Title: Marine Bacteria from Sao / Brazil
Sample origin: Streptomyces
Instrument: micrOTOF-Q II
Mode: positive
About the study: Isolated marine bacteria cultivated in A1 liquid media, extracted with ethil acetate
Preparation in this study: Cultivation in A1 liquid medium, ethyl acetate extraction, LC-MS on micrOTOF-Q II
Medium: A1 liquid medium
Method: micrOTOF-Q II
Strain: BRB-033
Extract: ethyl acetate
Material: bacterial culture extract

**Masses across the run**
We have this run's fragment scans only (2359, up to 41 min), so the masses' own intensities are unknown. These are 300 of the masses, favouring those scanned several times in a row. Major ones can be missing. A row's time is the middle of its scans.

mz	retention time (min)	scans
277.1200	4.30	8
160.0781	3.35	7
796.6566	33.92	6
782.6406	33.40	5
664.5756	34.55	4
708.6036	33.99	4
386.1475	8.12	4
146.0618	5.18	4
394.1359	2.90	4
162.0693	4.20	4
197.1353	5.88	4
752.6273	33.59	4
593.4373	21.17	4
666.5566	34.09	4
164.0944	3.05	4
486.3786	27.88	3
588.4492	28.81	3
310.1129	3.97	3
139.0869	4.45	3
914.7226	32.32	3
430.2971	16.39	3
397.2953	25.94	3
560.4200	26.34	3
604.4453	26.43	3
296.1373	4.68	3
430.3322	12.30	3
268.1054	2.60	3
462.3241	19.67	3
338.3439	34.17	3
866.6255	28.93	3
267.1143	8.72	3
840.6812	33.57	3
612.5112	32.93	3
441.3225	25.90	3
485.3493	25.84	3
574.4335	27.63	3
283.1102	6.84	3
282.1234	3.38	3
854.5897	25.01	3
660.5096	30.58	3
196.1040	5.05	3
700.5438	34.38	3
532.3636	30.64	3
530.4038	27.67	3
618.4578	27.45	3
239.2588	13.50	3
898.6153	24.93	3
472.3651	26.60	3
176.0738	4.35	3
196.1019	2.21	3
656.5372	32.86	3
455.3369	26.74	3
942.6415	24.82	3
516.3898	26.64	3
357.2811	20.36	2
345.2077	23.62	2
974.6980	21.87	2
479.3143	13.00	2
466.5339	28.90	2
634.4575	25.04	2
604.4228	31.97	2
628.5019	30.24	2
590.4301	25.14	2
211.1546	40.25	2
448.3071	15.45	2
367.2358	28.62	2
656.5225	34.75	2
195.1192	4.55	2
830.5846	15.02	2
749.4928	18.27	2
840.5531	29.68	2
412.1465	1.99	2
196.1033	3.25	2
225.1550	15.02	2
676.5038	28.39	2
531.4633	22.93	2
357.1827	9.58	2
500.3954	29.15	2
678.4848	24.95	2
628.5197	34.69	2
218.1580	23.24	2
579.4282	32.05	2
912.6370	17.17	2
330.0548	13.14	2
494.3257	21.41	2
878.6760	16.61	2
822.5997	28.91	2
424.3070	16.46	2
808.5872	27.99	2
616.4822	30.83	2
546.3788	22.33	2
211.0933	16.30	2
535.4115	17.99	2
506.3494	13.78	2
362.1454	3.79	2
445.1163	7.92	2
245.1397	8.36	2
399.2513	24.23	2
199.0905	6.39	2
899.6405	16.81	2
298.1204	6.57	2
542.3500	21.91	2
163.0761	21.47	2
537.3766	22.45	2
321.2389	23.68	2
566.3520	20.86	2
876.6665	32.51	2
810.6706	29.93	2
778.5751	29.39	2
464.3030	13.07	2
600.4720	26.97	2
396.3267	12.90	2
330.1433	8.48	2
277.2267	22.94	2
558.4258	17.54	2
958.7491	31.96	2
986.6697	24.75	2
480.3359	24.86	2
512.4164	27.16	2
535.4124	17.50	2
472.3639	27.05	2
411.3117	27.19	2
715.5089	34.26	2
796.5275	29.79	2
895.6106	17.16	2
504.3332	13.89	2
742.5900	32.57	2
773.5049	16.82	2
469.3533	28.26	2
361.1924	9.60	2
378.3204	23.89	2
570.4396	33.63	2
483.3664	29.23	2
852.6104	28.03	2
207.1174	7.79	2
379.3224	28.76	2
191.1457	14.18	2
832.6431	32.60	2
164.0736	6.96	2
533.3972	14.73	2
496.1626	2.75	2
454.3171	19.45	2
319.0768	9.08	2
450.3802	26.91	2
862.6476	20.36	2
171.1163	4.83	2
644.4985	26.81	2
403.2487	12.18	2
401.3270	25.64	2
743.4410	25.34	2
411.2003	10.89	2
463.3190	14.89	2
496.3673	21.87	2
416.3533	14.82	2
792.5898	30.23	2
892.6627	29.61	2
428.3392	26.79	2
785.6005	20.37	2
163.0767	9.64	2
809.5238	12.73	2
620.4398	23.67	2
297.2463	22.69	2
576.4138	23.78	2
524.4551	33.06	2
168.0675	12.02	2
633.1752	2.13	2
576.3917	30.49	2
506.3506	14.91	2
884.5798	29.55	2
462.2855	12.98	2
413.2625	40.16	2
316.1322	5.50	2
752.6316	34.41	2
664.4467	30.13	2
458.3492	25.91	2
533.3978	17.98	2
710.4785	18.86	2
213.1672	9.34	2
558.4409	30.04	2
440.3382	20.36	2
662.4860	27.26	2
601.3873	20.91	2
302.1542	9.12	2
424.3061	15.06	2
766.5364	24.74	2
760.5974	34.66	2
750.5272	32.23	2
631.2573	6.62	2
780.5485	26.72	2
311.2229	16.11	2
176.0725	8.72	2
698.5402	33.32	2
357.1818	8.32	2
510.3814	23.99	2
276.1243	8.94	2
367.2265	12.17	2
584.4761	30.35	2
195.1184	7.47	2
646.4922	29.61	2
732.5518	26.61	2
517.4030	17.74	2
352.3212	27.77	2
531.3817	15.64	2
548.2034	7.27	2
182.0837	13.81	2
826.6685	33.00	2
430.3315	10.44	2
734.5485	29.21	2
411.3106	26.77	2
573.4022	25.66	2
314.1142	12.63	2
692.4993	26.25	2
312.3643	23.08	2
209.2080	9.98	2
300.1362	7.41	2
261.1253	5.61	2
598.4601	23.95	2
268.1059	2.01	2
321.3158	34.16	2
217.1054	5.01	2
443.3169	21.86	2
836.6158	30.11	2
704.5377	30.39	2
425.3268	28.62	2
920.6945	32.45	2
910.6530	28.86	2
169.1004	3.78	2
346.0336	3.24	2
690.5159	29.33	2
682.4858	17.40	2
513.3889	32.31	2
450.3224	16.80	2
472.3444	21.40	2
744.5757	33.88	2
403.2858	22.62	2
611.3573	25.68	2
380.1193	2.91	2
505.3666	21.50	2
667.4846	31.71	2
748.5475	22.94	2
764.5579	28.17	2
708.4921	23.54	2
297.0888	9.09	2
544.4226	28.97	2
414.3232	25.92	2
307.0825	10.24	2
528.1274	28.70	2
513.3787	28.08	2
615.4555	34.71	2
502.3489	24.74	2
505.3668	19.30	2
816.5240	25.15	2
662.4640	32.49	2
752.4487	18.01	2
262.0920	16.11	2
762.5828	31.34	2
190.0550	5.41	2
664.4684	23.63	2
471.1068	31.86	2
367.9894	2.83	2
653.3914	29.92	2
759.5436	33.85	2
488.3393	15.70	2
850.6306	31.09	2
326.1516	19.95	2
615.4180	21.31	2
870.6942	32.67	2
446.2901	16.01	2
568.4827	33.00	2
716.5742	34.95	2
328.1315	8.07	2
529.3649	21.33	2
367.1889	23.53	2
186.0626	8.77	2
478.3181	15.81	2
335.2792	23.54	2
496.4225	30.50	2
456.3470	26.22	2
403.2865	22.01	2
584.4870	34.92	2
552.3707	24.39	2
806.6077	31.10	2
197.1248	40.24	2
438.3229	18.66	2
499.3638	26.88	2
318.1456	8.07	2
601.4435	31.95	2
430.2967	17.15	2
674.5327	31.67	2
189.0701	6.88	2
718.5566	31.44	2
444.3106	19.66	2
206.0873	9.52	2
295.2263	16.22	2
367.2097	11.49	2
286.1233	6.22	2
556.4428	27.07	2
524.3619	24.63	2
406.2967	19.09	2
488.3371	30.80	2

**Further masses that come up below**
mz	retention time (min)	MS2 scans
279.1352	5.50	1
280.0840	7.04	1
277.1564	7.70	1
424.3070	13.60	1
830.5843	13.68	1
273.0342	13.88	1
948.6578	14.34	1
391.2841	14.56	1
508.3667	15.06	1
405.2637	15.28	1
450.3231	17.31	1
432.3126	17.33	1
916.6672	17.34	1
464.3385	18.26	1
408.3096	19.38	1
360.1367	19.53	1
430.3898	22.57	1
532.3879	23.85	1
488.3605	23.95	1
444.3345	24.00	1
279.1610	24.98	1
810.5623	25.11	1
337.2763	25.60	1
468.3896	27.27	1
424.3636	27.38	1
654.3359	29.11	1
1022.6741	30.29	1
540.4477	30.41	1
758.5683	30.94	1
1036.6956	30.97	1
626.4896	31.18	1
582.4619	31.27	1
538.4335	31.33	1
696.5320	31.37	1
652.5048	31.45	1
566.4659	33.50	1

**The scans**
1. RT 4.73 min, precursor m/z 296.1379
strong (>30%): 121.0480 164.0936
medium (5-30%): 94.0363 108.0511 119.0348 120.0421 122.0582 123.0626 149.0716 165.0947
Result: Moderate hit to N6,N6-Dimethyladenosine, CN(C)c1ncnc2c1ncn2C1OC(CO)C(O)C1O; C12H17N5O4 as [M+H]+. The formula is firmer than the structure.
Assigned peaks: 149.0716 C8H9N2O+; 121.0480 C4H9O4+

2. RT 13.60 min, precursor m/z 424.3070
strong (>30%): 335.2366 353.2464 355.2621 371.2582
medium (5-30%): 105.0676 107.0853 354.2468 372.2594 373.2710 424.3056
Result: Likely 3-Dehydrocholic acid, CC(CCC(=O)O)C1CCC2C3C(O)CC4CC(=O)CCC4(C)C3CC(O)C12C or a close isomer (C24H38O5, [M+NH4]+). Estimated probability 0.82.
Ranked candidates for C24H38O5 [M+NH4]+: 3-Dehydrocholic acid, CC(CCC(=O)O)C1CCC2C3C(O)CC4CC(=O)CCC4(C)C3CC(O)C12C (37%); other (63%)
Assigned peaks: 424.3056 C24H42NO5+ precursor; 371.2582 C24H35O3+ (loss of 2 H2O + NH3); 353.2464 C24H33O2+; 335.2366 C24H31O+; 107.0853 C8H11+; 105.0676 C8H9+

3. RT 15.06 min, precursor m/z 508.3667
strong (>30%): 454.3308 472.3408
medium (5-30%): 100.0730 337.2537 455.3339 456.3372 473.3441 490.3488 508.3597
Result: Likely Val-CA, CC(C)C(NC(=O)CCC(C)C1CCC2C3C(O)CC4CC(O)CCC4(C)C3CC(O)C12C)C(=O)O or a close isomer (C29H49NO6, [M+H]+). Estimated probability 0.72.
Assigned peaks: 508.3597 C29H50NO6+ precursor; 490.3488 C29H48NO5+ (loss of H2O); 472.3408 C29H46NO4+ (loss of 2 H2O); 454.3308 C29H44NO3+ (loss of 3 H2O); 337.2537 C17H37O6+

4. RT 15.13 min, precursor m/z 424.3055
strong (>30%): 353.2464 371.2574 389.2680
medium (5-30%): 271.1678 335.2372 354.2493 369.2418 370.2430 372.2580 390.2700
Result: Likely 7-Ketodeoxycholic acid, CC(CCC(=O)O)C1CCC2C3C(=O)CC4CC(O)CCC4(C)C3CC(O)C12C or a close isomer (C24H38O5, [M+NH4]+). Estimated probability 0.84. Class: Steroids and steroid derivatives.
Ranked candidates for C24H38O5 [M+NH4]+: 7-Ketodeoxycholic acid, CC(CCC(=O)O)C1CCC2C3C(=O)CC4CC(O)CCC4(C)C3CC(O)C12C (46%); other (54%)
Assigned peaks: 389.2680 C24H37O4+ (loss of H2O + NH3); 371.2574 C24H35O3+ (loss of 2 H2O + NH3); 353.2464 C24H33O2+; 335.2372 C24H31O+

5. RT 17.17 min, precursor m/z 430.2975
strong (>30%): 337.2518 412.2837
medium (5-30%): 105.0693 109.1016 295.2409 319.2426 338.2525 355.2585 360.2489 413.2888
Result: Tentatively glycocholic acid, CC(CCC(=O)NCC(=O)O)C1CCC2C3C(O)CC4CC(O)CCC4(C)C3CC(O)C12C or a related isomer (C26H43NO6, [M+H-2H2O]+). Estimated probability 0.65.
Ranked candidates: glycocholic acid, CC(CCC(=O)NCC(=O)O)C1CCC2C3C(O)CC4CC(O)CCC4(C)C3CC(O)C12C as [M+H-2H2O]+ (17%); CC(CCC(=O)NCC(=O)O)C1CCC2C3C(O)C=C4CC(O)CCC4(C)C3CCC12C as [M+H-H2O]+ (7%); glycohyocholic acid, CC(CCC(=O)NCC(=O)O)C1CCC2C3C(O)C(O)C4CC(O)CCC4(C)C3CCC12C as [M+H-2H2O]+ (6%); CC(CCC(=O)NCC(=O)O)C1CCC2C3CCC4CC(=O)CCC4(C)C3CC(O)C12C as [M+H-H2O]+ (in silico) (3%); other (67%)
Assigned peaks: 412.2837 C26H38NO3+ (loss of H2O); 360.2489 C22H34NO3+ (loss of C4H6O); 355.2585 C24H35O2+ (loss of C2H5NO2); 337.2518 C24H33O+ (loss of C2H7NO3); 319.2426 C24H31+; 295.2409 C22H31+; 109.1016 C8H13+; 105.0693 C8H9+

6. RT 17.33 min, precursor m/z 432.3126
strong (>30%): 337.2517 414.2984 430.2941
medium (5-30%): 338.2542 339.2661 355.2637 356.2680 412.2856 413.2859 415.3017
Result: Likely glycodeoxycholic acid, CC(CCC(=O)NCC(=O)O)C1CCC2C3CCC4CC(O)CCC4(C)C3CC(O)C12C or a close isomer (C26H43NO5, [M+H-H2O]+). Estimated probability 0.86. Class: Steroids and steroid derivatives.
Ranked candidates: glycodeoxycholic acid, CC(CCC(=O)NCC(=O)O)C1CCC2C3CCC4CC(O)CCC4(C)C3CC(O)C12C as [M+H-H2O]+ (44%); CC(CCC(=O)NCC(=O)O)C1CCC2C3CC=C4CC(O)CCC4(C)C3CCC12C as [M+H]+ (15%); Glycoursodeoxycholic acid, CC(CCC(=O)NCC(=O)O)C1CCC2C3C(O)CC4CC(O)CCC4(C)C3CCC12C as [M+H-H2O]+ (4%); other (37%)
Assigned peaks: 414.2984 C26H40NO3+ (loss of H2O); 355.2637 C24H35O2+ (loss of C2H7NO2); 339.2661 C24H35O+ (loss of C2H7NO3); 337.2517 C24H33O+

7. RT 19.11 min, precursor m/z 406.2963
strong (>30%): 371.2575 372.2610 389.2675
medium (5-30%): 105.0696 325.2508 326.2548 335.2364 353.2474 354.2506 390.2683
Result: Tentatively 3,12-Diketocholanic acid, CC(CCC(=O)O)C1CCC2C3CCC4CC(=O)CCC4(C)C3CC(=O)C12C (C24H36O4, [M+NH4]+). Estimated probability 0.61.
Ranked candidates for C24H36O4 [M+NH4]+: 3,12-Diketocholanic acid, CC(CCC(=O)O)C1CCC2C3CCC4CC(=O)CCC4(C)C3CC(=O)C12C (61%); 3,7-Diketocholanic acid, CC(CCC(=O)O)C1CCC2C3C(=O)CC4CC(=O)CCC4(C)C3CCC12C (8%); 3,6-Diketocholanic acid, CC(CCC(=O)O)C1CCC2C3CC(=O)C4CC(=O)CCC4(C)C3CCC12C (3%); 7,12-Dioxo-5beta-cholan-24-oic acid, CC(CCC(=O)O)C1CCC2C3C(=O)CC4CCCCC4(C)C3CC(=O)C12C (3%); other (25%)
Assigned peaks: 389.2675 C24H37O4+ (loss of NH3); 371.2575 C24H35O3+ (loss of H2O + NH3); 353.2474 C24H33O2+ (loss of 2 H2O + NH3); 335.2364 C24H31O+; 325.2508 C23H33O+; 105.0696 C8H9+

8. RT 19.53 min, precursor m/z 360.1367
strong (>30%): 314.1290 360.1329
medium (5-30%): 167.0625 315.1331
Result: Tentatively O=C(NC(Cc1ccccc1)C(=O)O)c1nccc2c1[nH]c1ccccc12 (C21H17N3O3, [M+H]+). Estimated probability 0.64.
Ranked candidates for C21H17N3O3 [M+H]+: O=C(NC(Cc1ccccc1)C(=O)O)c1nccc2c1[nH]c1ccccc12 (64%); O=C(NC(Cc1ccccc1)C(=O)O)c1cc2c(cn1)[nH]c1ccccc12 (4%); other (32%)
Assigned peaks: 360.1329 C21H18N3O3+ precursor; 314.1290 C20H16N3O+ (loss of CH2O2)

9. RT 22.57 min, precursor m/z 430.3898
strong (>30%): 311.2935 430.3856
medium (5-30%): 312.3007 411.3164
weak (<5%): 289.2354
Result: Tentatively bis(2-hydroxyethyl)-methyl-(2-octadecanoyloxyethyl)azanium, CCCCCCCCCCCCCCCCCC(=O)OCC[N+](C)(CCO)CCO or a related isomer (C25H52NO4, [M]+). This scan alone may not settle the call. Estimated probability 0.52.
Assigned peaks: 430.3856 C25H52NO4+ precursor; 311.2935 C20H39O2+; 289.2354 C16H33O4+

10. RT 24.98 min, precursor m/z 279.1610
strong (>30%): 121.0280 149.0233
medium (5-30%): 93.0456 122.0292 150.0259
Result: [M+H]+, C16H22O4, CCCCOC(=O)c1ccccc1C(=O)OCCCC, Dibutyl phthalate [level 2] The spectrum does not separate it from Diisobutyl phthalate (CC(C)COC(=O)c1ccccc1C(=O)OCC(C)C).
Assigned peaks: 149.0233 C8H5O3+; 121.0280 C7H5O2+

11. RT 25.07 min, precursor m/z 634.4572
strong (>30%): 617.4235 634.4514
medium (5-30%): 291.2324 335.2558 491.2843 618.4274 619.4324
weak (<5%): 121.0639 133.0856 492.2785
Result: Tentatively Nonoxynol-9, CCCCCCCCCc1ccc(OCCOCCOCCOCCOCCOCCOCCOCCOCCO)cc1 (C33H60O10, [M+NH4]+). Estimated probability 0.53.
Ranked candidates for C33H60O10 [M+NH4]+: Nonoxynol-9, CCCCCCCCCc1ccc(OCCOCCOCCOCCOCCOCCOCCOCCOCCO)cc1 (53%); CCC(C)CCC(CC)c1ccc(OCCOCCOCCOCCOCCOCCOCCOCCOCCO)cc1 (8%); CCC(C)CC(C)(CC)c1ccc(OCCOCCOCCOCCOCCOCCOCCOCCOCCO)cc1 (7%); CCCCCCC(C)(C)c1ccc(OCCOCCOCCOCCOCCOCCOCCOCCOCCO)cc1 (3%); other (29%)
Assigned peaks: 634.4514 C33H64NO10+ precursor; 617.4235 C33H61O10+ (loss of NH3); 492.2785 C23H42NO10+; 491.2843 C24H43O10+; 335.2558 C21H35O3+; 291.2324 C19H31O2+; 133.0856 C6H13O3+; 121.0639 C8H9O+

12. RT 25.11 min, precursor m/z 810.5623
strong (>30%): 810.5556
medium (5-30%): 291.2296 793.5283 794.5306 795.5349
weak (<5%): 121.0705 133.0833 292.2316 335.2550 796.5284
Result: Tentatively CCCCCCCCCc1ccc(OCCOCCOCCOCCOCCOCCOCCOCCOCCOCCOCCOCCOCCO)cc1 (C41H76O14, [M+NH4]+). Estimated probability 0.50.
Ranked candidates for C41H76O14 [M+NH4]+: CCCCCCCCCc1ccc(OCCOCCOCCOCCOCCOCCOCCOCCOCCOCCOCCOCCOCCO)cc1 (50%); CCC(C)CCC(CC)c1ccc(OCCOCCOCCOCCOCCOCCOCCOCCOCCOCCOCCOCCOCCO)cc1 (4%); other (46%)
Assigned peaks: 810.5556 C41H80NO14+ precursor; 793.5283 C41H77O14+ (loss of NH3); 335.2550 C21H35O3+; 291.2296 C19H31O2+

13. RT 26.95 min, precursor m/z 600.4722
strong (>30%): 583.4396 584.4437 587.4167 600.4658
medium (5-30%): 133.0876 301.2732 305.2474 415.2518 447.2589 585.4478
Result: Likely Polidocanol, CCCCCCCCCCCCOCCOCCOCCOCCOCCOCCOCCOCCOCCO or a close isomer (C30H62O10, [M+NH4]+). Estimated probability 0.72.
Assigned peaks: 600.4658 C30H66NO10+ precursor; 583.4396 C30H63O10+ (loss of NH3); 415.2518 C18H39O10+; 305.2474 C20H33O2+; 301.2732 C18H37O3+

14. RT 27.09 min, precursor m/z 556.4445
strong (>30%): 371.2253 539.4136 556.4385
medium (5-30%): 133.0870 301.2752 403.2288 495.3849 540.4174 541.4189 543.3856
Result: Tentatively Octaethylene glycol monododecyl ether, CCCCCCCCCCCCOCCOCCOCCOCCOCCOCCOCCOCCO or a related isomer (C28H58O9, [M+NH4]+). Estimated probability 0.67.
Assigned peaks: 556.4385 C28H62NO9+ precursor; 539.4136 C28H59O9+ (loss of NH3); 495.3849 C26H55O8+ (loss of C2H7NO); 371.2253 C16H35O9+; 133.0870 C6H13O3+

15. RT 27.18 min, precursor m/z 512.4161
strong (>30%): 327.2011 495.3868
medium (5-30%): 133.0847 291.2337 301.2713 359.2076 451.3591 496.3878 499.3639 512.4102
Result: Tentatively Dodecylheptaglycol, CCCCCCCCCCCCOCCOCCOCCOCCOCCOCCOCCO or a related isomer (C26H54O8, [M+NH4]+). Estimated probability 0.57.
Assigned peaks: 512.4102 C26H58NO8+ precursor; 495.3868 C26H55O8+ (loss of NH3); 451.3591 C24H51O7+ (loss of C2H7NO); 327.2011 C14H31O8+; 133.0847 C6H13O3+

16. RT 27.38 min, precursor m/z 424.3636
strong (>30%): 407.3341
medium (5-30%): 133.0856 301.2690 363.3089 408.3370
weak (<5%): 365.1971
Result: Tentatively Laureth-5, CCCCCCCCCCCCOCCOCCOCCOCCOCCO or a related isomer (C22H46O6, [M+NH4]+). Estimated probability 0.65.
Assigned peaks: 407.3341 C22H47O6+ (loss of NH3); 363.3089 C20H43O5+ (loss of C2H7NO)

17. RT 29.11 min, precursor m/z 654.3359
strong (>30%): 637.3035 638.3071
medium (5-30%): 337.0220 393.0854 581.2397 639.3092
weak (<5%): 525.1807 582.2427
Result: Tentatively CC(C)(C)c1ccc(OP2(=O)OCC3(CO2)COP(=O)(Oc2ccc(C(C)(C)C)cc2C(C)(C)C)OC3)c(C(C)(C)C)c1 (C33H50O8P2, [M+NH4]+). Estimated probability 0.60.
Ranked candidates for C33H50O8P2 [M+NH4]+: CC(C)(C)c1ccc(OP2(=O)OCC3(CO2)COP(=O)(Oc2ccc(C(C)(C)C)cc2C(C)(C)C)OC3)c(C(C)(C)C)c1 (60%); other (40%)
Assigned peaks: 637.3035 C33H51O8P2+ (loss of NH3); 581.2397 C29H43O8P2+ (loss of C4H11N); 525.1807 C25H35O8P2+; 393.0854 C15H23O8P2+

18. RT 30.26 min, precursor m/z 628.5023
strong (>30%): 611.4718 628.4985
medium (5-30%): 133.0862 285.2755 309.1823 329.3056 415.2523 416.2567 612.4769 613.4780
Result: Tentatively CCCCCCCCCCCCCCOCCOCCOCCOCCOCCOCCOCCOCCOCCO or a related isomer (C32H66O10, [M+NH4]+). Estimated probability 0.53.
Assigned peaks: 628.4985 C32H70NO10+ precursor; 611.4718 C32H67O10+ (loss of NH3); 415.2523 C18H39O10+; 329.3056 C20H41O3+; 285.2755 C18H37O2+; 133.0862 C6H13O3+

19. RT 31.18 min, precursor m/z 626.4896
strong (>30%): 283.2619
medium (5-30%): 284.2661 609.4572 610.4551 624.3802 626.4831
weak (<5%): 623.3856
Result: Likely CCCCCCCCCCCCCCCC(=O)OCCOCCOCCOCCOCCOCCOCCOCCO or a close isomer (C32H64O10, [M+NH4]+). Estimated probability 0.72.
Assigned peaks: 626.4831 C32H68NO10+ precursor; 610.4551 C31H64NO10+ (loss of CH4); 609.4572 C32H65O10+ (loss of NH3); 283.2619 C18H35O2+

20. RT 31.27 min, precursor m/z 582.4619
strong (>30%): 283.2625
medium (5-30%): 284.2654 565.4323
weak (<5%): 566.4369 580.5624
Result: Likely CCCCCCCCCCCCCCCC(=O)OCCOCCOCCOCCOCCOCCOCCO or a close isomer (C30H60O9, [M+NH4]+). Estimated probability 0.73. Class: Fatty Acyls.
Assigned peaks: 565.4323 C30H61O9+ (loss of NH3); 283.2625 C18H35O2+

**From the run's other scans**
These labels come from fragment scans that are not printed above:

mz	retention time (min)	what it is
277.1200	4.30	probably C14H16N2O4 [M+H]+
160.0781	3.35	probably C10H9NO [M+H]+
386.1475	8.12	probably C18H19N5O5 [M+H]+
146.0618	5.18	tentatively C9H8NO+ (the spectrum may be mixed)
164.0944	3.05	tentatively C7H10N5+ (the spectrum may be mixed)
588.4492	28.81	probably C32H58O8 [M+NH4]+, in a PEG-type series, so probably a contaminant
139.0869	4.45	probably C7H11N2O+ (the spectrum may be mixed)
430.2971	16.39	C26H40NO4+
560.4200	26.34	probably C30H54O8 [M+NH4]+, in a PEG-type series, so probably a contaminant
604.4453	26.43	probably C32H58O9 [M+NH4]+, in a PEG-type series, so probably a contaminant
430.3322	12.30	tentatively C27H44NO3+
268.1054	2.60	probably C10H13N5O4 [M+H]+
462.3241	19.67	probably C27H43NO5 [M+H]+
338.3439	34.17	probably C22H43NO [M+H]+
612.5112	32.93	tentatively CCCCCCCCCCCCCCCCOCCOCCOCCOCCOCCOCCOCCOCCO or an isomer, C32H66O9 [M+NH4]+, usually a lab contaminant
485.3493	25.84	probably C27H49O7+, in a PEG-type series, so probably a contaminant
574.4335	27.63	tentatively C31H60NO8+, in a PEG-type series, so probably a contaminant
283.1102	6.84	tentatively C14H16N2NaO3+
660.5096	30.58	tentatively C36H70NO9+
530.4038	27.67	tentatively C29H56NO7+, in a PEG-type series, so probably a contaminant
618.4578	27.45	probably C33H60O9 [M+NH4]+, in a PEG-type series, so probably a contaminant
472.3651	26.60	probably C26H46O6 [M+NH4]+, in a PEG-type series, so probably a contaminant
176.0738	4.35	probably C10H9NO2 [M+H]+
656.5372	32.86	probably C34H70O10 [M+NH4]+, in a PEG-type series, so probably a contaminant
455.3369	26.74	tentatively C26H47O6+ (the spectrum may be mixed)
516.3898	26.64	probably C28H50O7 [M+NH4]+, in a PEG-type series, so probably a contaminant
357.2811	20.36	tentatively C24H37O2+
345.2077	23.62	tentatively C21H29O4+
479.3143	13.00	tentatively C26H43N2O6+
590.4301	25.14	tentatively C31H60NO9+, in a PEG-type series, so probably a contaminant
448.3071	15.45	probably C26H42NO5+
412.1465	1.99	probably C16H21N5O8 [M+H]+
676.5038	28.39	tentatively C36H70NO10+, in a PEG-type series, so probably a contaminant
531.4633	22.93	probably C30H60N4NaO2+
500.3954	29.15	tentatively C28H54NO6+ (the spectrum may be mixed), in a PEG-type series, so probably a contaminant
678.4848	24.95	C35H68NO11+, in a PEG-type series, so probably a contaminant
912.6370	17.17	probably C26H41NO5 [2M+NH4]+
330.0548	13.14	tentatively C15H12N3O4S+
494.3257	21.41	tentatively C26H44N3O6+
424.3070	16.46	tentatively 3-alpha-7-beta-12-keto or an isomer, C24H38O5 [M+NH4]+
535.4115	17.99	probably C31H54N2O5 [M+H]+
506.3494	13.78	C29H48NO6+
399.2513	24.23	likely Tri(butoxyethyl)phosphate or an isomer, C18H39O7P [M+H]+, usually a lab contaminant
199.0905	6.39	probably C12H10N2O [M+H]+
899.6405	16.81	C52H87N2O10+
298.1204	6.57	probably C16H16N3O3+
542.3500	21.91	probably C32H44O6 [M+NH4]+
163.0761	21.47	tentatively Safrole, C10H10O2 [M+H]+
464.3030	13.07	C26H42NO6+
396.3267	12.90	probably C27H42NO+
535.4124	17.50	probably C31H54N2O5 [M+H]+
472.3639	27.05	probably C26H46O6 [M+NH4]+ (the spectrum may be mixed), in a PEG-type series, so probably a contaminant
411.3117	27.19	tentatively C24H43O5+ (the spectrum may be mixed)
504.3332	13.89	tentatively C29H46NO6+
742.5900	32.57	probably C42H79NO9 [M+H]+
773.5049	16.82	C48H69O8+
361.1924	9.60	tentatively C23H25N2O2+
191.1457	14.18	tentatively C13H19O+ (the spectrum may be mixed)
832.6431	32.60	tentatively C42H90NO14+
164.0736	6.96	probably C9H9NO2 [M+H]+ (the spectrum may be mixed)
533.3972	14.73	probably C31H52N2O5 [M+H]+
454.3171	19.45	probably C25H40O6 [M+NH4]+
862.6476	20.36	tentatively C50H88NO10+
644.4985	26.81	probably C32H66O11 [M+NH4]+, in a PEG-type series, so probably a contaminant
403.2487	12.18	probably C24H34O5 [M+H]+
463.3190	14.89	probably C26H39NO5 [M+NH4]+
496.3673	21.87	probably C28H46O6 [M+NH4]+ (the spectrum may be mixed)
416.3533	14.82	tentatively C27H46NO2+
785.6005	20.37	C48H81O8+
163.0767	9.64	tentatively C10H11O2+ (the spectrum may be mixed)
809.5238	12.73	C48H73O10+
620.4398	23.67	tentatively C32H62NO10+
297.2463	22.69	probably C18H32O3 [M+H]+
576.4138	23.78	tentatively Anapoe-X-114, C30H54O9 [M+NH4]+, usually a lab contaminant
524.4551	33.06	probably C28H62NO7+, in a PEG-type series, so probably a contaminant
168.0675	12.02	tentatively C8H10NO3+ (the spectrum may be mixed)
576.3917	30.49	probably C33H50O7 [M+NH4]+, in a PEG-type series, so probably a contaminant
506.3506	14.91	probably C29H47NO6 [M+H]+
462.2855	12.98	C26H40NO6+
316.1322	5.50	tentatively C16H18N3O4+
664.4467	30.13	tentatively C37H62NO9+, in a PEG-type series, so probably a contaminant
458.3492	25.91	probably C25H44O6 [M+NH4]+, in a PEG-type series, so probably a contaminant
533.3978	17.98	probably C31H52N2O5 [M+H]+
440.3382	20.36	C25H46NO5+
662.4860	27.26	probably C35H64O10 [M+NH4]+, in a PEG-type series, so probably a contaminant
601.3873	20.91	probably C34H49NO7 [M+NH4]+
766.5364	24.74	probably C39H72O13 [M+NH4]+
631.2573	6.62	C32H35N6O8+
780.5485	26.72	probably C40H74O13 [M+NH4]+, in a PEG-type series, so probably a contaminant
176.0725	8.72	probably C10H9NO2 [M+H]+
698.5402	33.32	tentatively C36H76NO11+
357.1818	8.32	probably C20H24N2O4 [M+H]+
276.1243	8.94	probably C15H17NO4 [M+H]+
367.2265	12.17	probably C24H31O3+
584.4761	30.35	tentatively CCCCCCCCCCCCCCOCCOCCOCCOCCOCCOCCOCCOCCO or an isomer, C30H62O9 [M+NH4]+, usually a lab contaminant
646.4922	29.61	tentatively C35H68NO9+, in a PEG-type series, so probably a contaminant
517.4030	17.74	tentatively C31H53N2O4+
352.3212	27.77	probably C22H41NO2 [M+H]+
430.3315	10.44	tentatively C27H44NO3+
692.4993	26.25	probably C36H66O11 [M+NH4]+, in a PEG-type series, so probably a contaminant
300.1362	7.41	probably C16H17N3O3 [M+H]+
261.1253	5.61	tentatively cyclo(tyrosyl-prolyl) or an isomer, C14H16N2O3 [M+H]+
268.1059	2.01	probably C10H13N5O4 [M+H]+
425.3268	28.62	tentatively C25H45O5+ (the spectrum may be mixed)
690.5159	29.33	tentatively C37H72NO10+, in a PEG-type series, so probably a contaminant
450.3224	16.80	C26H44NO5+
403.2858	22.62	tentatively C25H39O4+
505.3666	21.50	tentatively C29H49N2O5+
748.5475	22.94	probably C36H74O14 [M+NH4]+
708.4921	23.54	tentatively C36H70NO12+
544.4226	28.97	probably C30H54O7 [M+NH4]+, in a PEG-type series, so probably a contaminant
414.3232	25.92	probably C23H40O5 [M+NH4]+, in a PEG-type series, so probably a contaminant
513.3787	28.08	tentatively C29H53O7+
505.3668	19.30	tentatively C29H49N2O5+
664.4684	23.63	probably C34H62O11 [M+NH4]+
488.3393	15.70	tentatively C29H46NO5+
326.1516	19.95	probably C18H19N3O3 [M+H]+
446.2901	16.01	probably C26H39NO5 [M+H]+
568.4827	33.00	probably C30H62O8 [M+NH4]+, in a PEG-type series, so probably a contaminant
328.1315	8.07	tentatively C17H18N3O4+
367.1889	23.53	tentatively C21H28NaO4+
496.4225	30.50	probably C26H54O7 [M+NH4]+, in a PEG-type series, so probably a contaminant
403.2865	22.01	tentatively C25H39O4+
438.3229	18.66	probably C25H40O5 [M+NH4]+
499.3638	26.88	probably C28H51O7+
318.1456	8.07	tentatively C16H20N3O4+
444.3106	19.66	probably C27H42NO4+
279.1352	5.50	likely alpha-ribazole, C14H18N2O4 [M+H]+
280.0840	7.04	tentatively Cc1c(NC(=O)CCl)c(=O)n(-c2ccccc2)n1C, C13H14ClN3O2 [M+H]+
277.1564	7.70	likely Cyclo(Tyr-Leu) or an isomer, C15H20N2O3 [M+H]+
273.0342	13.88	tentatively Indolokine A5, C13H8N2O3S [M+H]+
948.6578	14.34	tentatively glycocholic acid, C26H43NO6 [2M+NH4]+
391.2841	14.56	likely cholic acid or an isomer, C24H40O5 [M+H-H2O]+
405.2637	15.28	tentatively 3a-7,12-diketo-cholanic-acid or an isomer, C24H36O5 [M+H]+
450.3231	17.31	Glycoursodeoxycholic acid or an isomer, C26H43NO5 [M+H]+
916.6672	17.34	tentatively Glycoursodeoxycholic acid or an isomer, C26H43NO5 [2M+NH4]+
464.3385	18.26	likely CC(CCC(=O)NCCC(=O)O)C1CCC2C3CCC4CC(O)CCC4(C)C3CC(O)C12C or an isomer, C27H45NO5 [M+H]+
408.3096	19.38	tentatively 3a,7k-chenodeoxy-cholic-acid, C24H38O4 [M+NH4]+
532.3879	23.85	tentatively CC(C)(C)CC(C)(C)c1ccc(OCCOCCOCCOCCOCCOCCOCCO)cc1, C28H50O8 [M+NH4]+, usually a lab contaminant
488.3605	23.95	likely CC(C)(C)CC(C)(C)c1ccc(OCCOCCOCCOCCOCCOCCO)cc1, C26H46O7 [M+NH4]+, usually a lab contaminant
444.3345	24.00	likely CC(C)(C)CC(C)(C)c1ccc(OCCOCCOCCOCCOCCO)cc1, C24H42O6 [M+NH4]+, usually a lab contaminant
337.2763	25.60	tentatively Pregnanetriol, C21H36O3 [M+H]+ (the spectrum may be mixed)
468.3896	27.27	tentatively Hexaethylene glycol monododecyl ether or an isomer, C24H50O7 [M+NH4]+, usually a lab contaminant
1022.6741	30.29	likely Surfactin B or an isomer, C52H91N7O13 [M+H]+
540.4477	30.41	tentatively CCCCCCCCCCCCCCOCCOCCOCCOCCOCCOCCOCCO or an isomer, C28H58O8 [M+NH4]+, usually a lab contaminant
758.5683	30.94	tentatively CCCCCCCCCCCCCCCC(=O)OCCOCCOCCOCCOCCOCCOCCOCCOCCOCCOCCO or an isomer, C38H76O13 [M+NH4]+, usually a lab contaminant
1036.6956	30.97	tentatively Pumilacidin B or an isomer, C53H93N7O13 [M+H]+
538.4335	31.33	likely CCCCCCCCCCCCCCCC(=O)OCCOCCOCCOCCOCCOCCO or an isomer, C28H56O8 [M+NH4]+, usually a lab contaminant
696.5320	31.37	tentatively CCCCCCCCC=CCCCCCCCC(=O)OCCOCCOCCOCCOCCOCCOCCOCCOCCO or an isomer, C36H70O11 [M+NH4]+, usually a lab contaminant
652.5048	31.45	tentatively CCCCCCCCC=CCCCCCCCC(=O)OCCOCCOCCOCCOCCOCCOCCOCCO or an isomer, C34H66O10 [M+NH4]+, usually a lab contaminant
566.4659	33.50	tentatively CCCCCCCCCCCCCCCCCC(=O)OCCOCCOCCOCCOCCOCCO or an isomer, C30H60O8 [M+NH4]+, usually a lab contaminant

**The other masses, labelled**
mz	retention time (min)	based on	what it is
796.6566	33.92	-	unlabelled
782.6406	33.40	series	likely an ethoxylated polymer, one of a series 44.026 Da apart in neutral mass
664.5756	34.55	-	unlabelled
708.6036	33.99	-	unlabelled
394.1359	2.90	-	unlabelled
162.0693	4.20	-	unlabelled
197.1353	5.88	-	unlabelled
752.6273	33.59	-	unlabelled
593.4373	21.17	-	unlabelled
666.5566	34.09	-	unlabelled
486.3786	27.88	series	likely an ethoxylated polymer, one of a series 44.026 Da apart in neutral mass
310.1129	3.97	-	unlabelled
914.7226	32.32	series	likely an ethoxylated polymer, one of a series 44.026 Da apart in neutral mass
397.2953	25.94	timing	probably [M+H]+ of the molecule that gives 414.3232 (C23H40O5), in a PEG-type series, so probably a contaminant
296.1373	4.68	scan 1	tentatively N6,N6-Dimethyladenosine or an isomer, C12H17N5O4 [M+H]+
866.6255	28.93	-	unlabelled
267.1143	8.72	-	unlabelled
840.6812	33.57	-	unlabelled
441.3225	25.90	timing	probably [M+H]+ of the molecule that gives 458.3492 (C25H44O6), in a PEG-type series, so probably a contaminant
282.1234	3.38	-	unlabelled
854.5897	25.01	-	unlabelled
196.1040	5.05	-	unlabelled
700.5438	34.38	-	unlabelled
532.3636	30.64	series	likely an ethoxylated polymer, one of a series 44.026 Da apart in neutral mass
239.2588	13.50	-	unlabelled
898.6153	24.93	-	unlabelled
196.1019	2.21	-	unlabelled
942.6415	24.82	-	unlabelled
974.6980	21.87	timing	probably [2M+NH4]+ of the molecule that gives 496.3673 (C28H46O6)
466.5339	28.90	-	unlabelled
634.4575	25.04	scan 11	tentatively Nonoxynol-9, C33H60O10 [M+NH4]+, usually a lab contaminant
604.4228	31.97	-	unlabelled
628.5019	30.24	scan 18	tentatively CCCCCCCCCCCCCCOCCOCCOCCOCCOCCOCCOCCOCCOCCO or an isomer, C32H66O10 [M+NH4]+, usually a lab contaminant
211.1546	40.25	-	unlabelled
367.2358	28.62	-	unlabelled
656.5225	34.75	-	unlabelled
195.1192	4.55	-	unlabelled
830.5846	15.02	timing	probably [2M+NH4]+ of the molecule that gives 424.3061 (likely 7-Ketodeoxycholic acid or an isomer)
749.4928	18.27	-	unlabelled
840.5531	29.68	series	likely an ethoxylated polymer, one of a series 44.026 Da apart in neutral mass
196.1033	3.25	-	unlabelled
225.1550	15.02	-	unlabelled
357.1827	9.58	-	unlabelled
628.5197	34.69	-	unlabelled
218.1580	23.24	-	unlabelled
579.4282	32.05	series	likely an ethoxylated polymer, one of a series 44.026 Da apart in neutral mass
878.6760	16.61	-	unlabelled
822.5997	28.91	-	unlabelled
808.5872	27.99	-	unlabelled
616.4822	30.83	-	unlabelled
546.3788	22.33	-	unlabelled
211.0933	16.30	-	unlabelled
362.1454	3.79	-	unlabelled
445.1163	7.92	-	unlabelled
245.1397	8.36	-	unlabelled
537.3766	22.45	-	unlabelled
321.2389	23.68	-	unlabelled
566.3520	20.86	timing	probably [M+H-H2O]+ of the molecule that gives 601.3873 (C34H49NO7)
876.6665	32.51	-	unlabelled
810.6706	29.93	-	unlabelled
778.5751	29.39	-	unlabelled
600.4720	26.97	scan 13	likely Polidocanol or an isomer, C30H62O10 [M+NH4]+, usually a lab contaminant
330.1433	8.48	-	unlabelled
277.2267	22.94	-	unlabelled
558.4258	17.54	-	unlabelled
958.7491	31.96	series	likely an ethoxylated polymer, one of a series 44.026 Da apart in neutral mass
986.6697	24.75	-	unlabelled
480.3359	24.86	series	likely an ethoxylated polymer, one of a series 44.026 Da apart in neutral mass
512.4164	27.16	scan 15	tentatively Dodecylheptaglycol or an isomer, C26H54O8 [M+NH4]+, usually a lab contaminant
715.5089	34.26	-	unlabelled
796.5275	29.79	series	likely an ethoxylated polymer, one of a series 44.026 Da apart in neutral mass
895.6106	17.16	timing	probably [2M+H]+ of the molecule that gives 912.6370 (C26H41NO5)
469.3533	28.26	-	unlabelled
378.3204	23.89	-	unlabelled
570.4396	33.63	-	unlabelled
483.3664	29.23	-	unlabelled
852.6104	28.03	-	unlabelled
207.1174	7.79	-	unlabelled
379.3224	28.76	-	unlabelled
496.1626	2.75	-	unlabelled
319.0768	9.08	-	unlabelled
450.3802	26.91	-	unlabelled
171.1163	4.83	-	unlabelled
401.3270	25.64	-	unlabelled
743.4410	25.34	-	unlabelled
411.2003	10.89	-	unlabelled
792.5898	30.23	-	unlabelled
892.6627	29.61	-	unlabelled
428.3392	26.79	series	likely an ethoxylated polymer, one of a series 44.026 Da apart in neutral mass
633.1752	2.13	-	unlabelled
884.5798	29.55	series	likely an ethoxylated polymer, one of a series 44.026 Da apart in neutral mass
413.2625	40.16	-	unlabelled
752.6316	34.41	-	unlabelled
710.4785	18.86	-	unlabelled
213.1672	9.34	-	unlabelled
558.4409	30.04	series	likely an ethoxylated polymer, one of a series 44.026 Da apart in neutral mass
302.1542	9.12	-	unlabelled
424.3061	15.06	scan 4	likely 7-Ketodeoxycholic acid or an isomer, C24H38O5 [M+NH4]+
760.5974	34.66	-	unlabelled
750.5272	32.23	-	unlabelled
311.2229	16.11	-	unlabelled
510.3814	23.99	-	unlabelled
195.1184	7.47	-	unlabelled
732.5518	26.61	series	likely an ethoxylated polymer, one of a series 44.026 Da apart in neutral mass
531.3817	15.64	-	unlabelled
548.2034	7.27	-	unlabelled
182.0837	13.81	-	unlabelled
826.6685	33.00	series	likely an ethoxylated polymer, one of a series 44.026 Da apart in neutral mass
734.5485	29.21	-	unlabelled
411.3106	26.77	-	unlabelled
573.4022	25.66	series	likely an ethoxylated polymer, one of a series 44.026 Da apart in neutral mass
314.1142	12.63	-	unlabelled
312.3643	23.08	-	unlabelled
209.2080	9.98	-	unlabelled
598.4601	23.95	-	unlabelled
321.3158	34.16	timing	probably [M+H-NH3]+ of the molecule that gives 338.3439 (C22H43NO)
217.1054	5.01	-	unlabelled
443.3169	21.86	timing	probably [M+H-2H2O]+ of the molecule that gives 496.3673 (C28H46O6)
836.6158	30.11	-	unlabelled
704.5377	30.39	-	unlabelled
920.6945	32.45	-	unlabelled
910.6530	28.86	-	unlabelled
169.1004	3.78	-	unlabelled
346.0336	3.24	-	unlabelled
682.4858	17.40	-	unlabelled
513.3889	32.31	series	likely an ethoxylated polymer, one of a series 44.026 Da apart in neutral mass
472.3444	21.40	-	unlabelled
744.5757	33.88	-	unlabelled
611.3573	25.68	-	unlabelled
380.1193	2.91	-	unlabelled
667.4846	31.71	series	likely an ethoxylated polymer, one of a series 44.026 Da apart in neutral mass
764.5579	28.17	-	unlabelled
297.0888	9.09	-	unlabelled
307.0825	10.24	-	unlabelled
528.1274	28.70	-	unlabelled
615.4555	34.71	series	likely an ethoxylated polymer, one of a series 44.026 Da apart in neutral mass
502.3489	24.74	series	likely an ethoxylated polymer, one of a series 44.026 Da apart in neutral mass
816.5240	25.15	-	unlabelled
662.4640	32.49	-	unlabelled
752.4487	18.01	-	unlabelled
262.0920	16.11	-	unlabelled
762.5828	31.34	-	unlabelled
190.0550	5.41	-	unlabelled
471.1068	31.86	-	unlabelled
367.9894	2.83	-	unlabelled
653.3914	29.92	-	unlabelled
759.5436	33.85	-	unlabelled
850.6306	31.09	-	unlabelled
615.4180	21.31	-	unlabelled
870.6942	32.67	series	likely an ethoxylated polymer, one of a series 44.026 Da apart in neutral mass
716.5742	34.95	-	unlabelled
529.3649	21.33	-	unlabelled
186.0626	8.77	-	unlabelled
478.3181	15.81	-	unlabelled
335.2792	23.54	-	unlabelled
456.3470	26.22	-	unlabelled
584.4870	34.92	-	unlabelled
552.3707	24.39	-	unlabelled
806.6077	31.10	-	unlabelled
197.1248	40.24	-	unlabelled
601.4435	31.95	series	likely an ethoxylated polymer, one of a series 44.026 Da apart in neutral mass
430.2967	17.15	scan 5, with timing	tentatively glycocholic acid or an isomer, C26H43NO6 [M+H-2H2O]+, though it may just be [M+H-H2O]+ of the molecule that gives 912.6370 (C26H41NO5)
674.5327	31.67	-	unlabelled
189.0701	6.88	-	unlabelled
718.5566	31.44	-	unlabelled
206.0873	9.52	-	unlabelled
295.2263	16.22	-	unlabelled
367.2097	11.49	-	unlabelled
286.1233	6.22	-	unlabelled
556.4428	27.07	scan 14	tentatively Octaethylene glycol monododecyl ether or an isomer, C28H58O9 [M+NH4]+, usually a lab contaminant
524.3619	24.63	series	likely an ethoxylated polymer, one of a series 44.026 Da apart in neutral mass
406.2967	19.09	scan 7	tentatively 3,12-Diketocholanic acid, C24H36O4 [M+NH4]+
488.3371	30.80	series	likely an ethoxylated polymer, one of a series 44.026 Da apart in neutral mass
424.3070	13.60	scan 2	likely 3-Dehydrocholic acid or an isomer, C24H38O5 [M+NH4]+
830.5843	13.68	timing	probably [2M+NH4]+ of the molecule that gives 424.3070 (likely 3-Dehydrocholic acid or an isomer)
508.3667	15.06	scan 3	likely Val-CA or an isomer, C29H49NO6 [M+H]+
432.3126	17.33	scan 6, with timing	likely glycodeoxycholic acid or an isomer, C26H43NO5 [M+H-H2O]+, though it may just be [M+H-H2O]+ of the molecule that gives 450.3231 (Glycoursodeoxycholic acid or an isomer)
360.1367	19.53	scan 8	tentatively O=C(NC(Cc1ccccc1)C(=O)O)c1nccc2c1[nH]c1ccccc12, C21H17N3O3 [M+H]+
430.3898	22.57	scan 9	tentatively bis(2-hydroxyethyl)-methyl-(2-octadecanoyloxyethyl)azanium or an isomer, C25H52NO4 [M]+, usually a lab contaminant
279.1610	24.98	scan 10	putatively Dibutyl phthalate or an isomer, C16H22O4 [M+H]+, usually a lab contaminant
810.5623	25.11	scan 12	tentatively CCCCCCCCCc1ccc(OCCOCCOCCOCCOCCOCCOCCOCCOCCOCCOCCOCCOCCO)cc1, C41H76O14 [M+NH4]+, usually a lab contaminant
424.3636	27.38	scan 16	tentatively Laureth-5 or an isomer, C22H46O6 [M+NH4]+, usually a lab contaminant
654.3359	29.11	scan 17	tentatively CC(C)(C)c1ccc(OP2(=O)OCC3(CO2)COP(=O)(Oc2ccc(C(C)(C)C)cc2C(C)(C)C)OC3)c(C(C)(C)C)c1, C33H50O8P2 [M+NH4]+, usually a lab contaminant
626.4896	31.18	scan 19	likely CCCCCCCCCCCCCCCC(=O)OCCOCCOCCOCCOCCOCCOCCOCCO or an isomer, C32H64O10 [M+NH4]+, usually a lab contaminant
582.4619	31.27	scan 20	likely CCCCCCCCCCCCCCCC(=O)OCCOCCOCCOCCOCCOCCOCCO or an isomer, C30H60O9 [M+NH4]+, usually a lab contaminant

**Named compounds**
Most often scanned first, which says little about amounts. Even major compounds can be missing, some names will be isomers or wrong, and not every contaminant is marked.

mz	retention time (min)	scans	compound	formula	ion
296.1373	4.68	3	tentatively N6,N6-Dimethyladenosine or an isomer	C12H17N5O4	[M+H]+
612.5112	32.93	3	tentatively CCCCCCCCCCCCCCCCOCCOCCOCCOCCOCCOCCOCCOCCO or an isomer, usually a lab contaminant	C32H66O9	[M+NH4]+
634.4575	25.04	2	tentatively Nonoxynol-9, usually a lab contaminant	C33H60O10	[M+NH4]+
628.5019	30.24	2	tentatively CCCCCCCCCCCCCCOCCOCCOCCOCCOCCOCCOCCOCCOCCO or an isomer, usually a lab contaminant	C32H66O10	[M+NH4]+
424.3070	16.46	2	tentatively 3-alpha-7-beta-12-keto or an isomer	C24H38O5	[M+NH4]+
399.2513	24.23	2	likely Tri(butoxyethyl)phosphate or an isomer, usually a lab contaminant	C18H39O7P	[M+H]+
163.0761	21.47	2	tentatively Safrole	C10H10O2	[M+H]+
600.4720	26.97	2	likely Polidocanol or an isomer, usually a lab contaminant	C30H62O10	[M+NH4]+
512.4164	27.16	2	tentatively Dodecylheptaglycol or an isomer, usually a lab contaminant	C26H54O8	[M+NH4]+
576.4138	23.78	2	tentatively Anapoe-X-114, usually a lab contaminant	C30H54O9	[M+NH4]+
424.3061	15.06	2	likely 7-Ketodeoxycholic acid or an isomer	C24H38O5	[M+NH4]+
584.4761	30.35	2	tentatively CCCCCCCCCCCCCCOCCOCCOCCOCCOCCOCCOCCOCCO or an isomer, usually a lab contaminant	C30H62O9	[M+NH4]+
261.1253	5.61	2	tentatively cyclo(tyrosyl-prolyl) or an isomer	C14H16N2O3	[M+H]+
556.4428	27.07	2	tentatively Octaethylene glycol monododecyl ether or an isomer, usually a lab contaminant	C28H58O9	[M+NH4]+
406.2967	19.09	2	tentatively 3,12-Diketocholanic acid	C24H36O4	[M+NH4]+
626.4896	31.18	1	likely CCCCCCCCCCCCCCCC(=O)OCCOCCOCCOCCOCCOCCOCCOCCO or an isomer, usually a lab contaminant	C32H64O10	[M+NH4]+
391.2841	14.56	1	likely cholic acid or an isomer	C24H40O5	[M+H-H2O]+
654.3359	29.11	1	tentatively CC(C)(C)c1ccc(OP2(=O)OCC3(CO2)COP(=O)(Oc2ccc(C(C)(C)C)cc2C(C)(C)C)OC3)c(C(C)(C)C)c1, usually a lab contaminant	C33H50O8P2	[M+NH4]+
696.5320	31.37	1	tentatively CCCCCCCCC=CCCCCCCCC(=O)OCCOCCOCCOCCOCCOCCOCCOCCOCCO or an isomer, usually a lab contaminant	C36H70O11	[M+NH4]+
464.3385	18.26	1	likely CC(CCC(=O)NCCC(=O)O)C1CCC2C3CCC4CC(O)CCC4(C)C3CC(O)C12C or an isomer	C27H45NO5	[M+H]+
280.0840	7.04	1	tentatively Cc1c(NC(=O)CCl)c(=O)n(-c2ccccc2)n1C	C13H14ClN3O2	[M+H]+
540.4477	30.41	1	tentatively CCCCCCCCCCCCCCOCCOCCOCCOCCOCCOCCOCCO or an isomer, usually a lab contaminant	C28H58O8	[M+NH4]+
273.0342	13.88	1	tentatively Indolokine A5	C13H8N2O3S	[M+H]+
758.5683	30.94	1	tentatively CCCCCCCCCCCCCCCC(=O)OCCOCCOCCOCCOCCOCCOCCOCCOCCOCCOCCO or an isomer, usually a lab contaminant	C38H76O13	[M+NH4]+
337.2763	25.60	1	tentatively Pregnanetriol (the spectrum may be mixed)	C21H36O3	[M+H]+
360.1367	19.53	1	tentatively O=C(NC(Cc1ccccc1)C(=O)O)c1nccc2c1[nH]c1ccccc12	C21H17N3O3	[M+H]+
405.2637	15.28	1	tentatively 3a-7,12-diketo-cholanic-acid or an isomer	C24H36O5	[M+H]+
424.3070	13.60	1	likely 3-Dehydrocholic acid or an isomer	C24H38O5	[M+NH4]+
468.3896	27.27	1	tentatively Hexaethylene glycol monododecyl ether or an isomer, usually a lab contaminant	C24H50O7	[M+NH4]+
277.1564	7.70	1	likely Cyclo(Tyr-Leu) or an isomer	C15H20N2O3	[M+H]+
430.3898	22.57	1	tentatively bis(2-hydroxyethyl)-methyl-(2-octadecanoyloxyethyl)azanium or an isomer, usually a lab contaminant	C25H52NO4	[M]+
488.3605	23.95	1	likely CC(C)(C)CC(C)(C)c1ccc(OCCOCCOCCOCCOCCOCCO)cc1, usually a lab contaminant	C26H46O7	[M+NH4]+
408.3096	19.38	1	tentatively 3a,7k-chenodeoxy-cholic-acid	C24H38O4	[M+NH4]+
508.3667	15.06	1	likely Val-CA or an isomer	C29H49NO6	[M+H]+
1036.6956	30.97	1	tentatively Pumilacidin B or an isomer	C53H93N7O13	[M+H]+
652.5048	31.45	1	tentatively CCCCCCCCC=CCCCCCCCC(=O)OCCOCCOCCOCCOCCOCCOCCOCCO or an isomer, usually a lab contaminant	C34H66O10	[M+NH4]+
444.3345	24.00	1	likely CC(C)(C)CC(C)(C)c1ccc(OCCOCCOCCOCCOCCO)cc1, usually a lab contaminant	C24H42O6	[M+NH4]+
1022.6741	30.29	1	likely Surfactin B or an isomer	C52H91N7O13	[M+H]+
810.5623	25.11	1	tentatively CCCCCCCCCc1ccc(OCCOCCOCCOCCOCCOCCOCCOCCOCCOCCOCCOCCOCCO)cc1, usually a lab contaminant	C41H76O14	[M+NH4]+
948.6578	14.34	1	tentatively glycocholic acid	C26H43NO6	[2M+NH4]+
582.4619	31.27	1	likely CCCCCCCCCCCCCCCC(=O)OCCOCCOCCOCCOCCOCCOCCO or an isomer, usually a lab contaminant	C30H60O9	[M+NH4]+
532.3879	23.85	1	tentatively CC(C)(C)CC(C)(C)c1ccc(OCCOCCOCCOCCOCCOCCOCCO)cc1, usually a lab contaminant	C28H50O8	[M+NH4]+
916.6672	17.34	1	tentatively Glycoursodeoxycholic acid or an isomer	C26H43NO5	[2M+NH4]+
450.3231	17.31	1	Glycoursodeoxycholic acid or an isomer	C26H43NO5	[M+H]+
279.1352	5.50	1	likely alpha-ribazole	C14H18N2O4	[M+H]+
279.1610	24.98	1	putatively Dibutyl phthalate or an isomer, usually a lab contaminant	C16H22O4	[M+H]+
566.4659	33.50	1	tentatively CCCCCCCCCCCCCCCCCC(=O)OCCOCCOCCOCCOCCOCCO or an isomer, usually a lab contaminant	C30H60O8	[M+NH4]+
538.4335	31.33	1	likely CCCCCCCCCCCCCCCC(=O)OCCOCCOCCOCCOCCOCCO or an isomer, usually a lab contaminant	C28H56O8	[M+NH4]+
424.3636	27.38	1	tentatively Laureth-5 or an isomer, usually a lab contaminant	C22H46O6	[M+NH4]+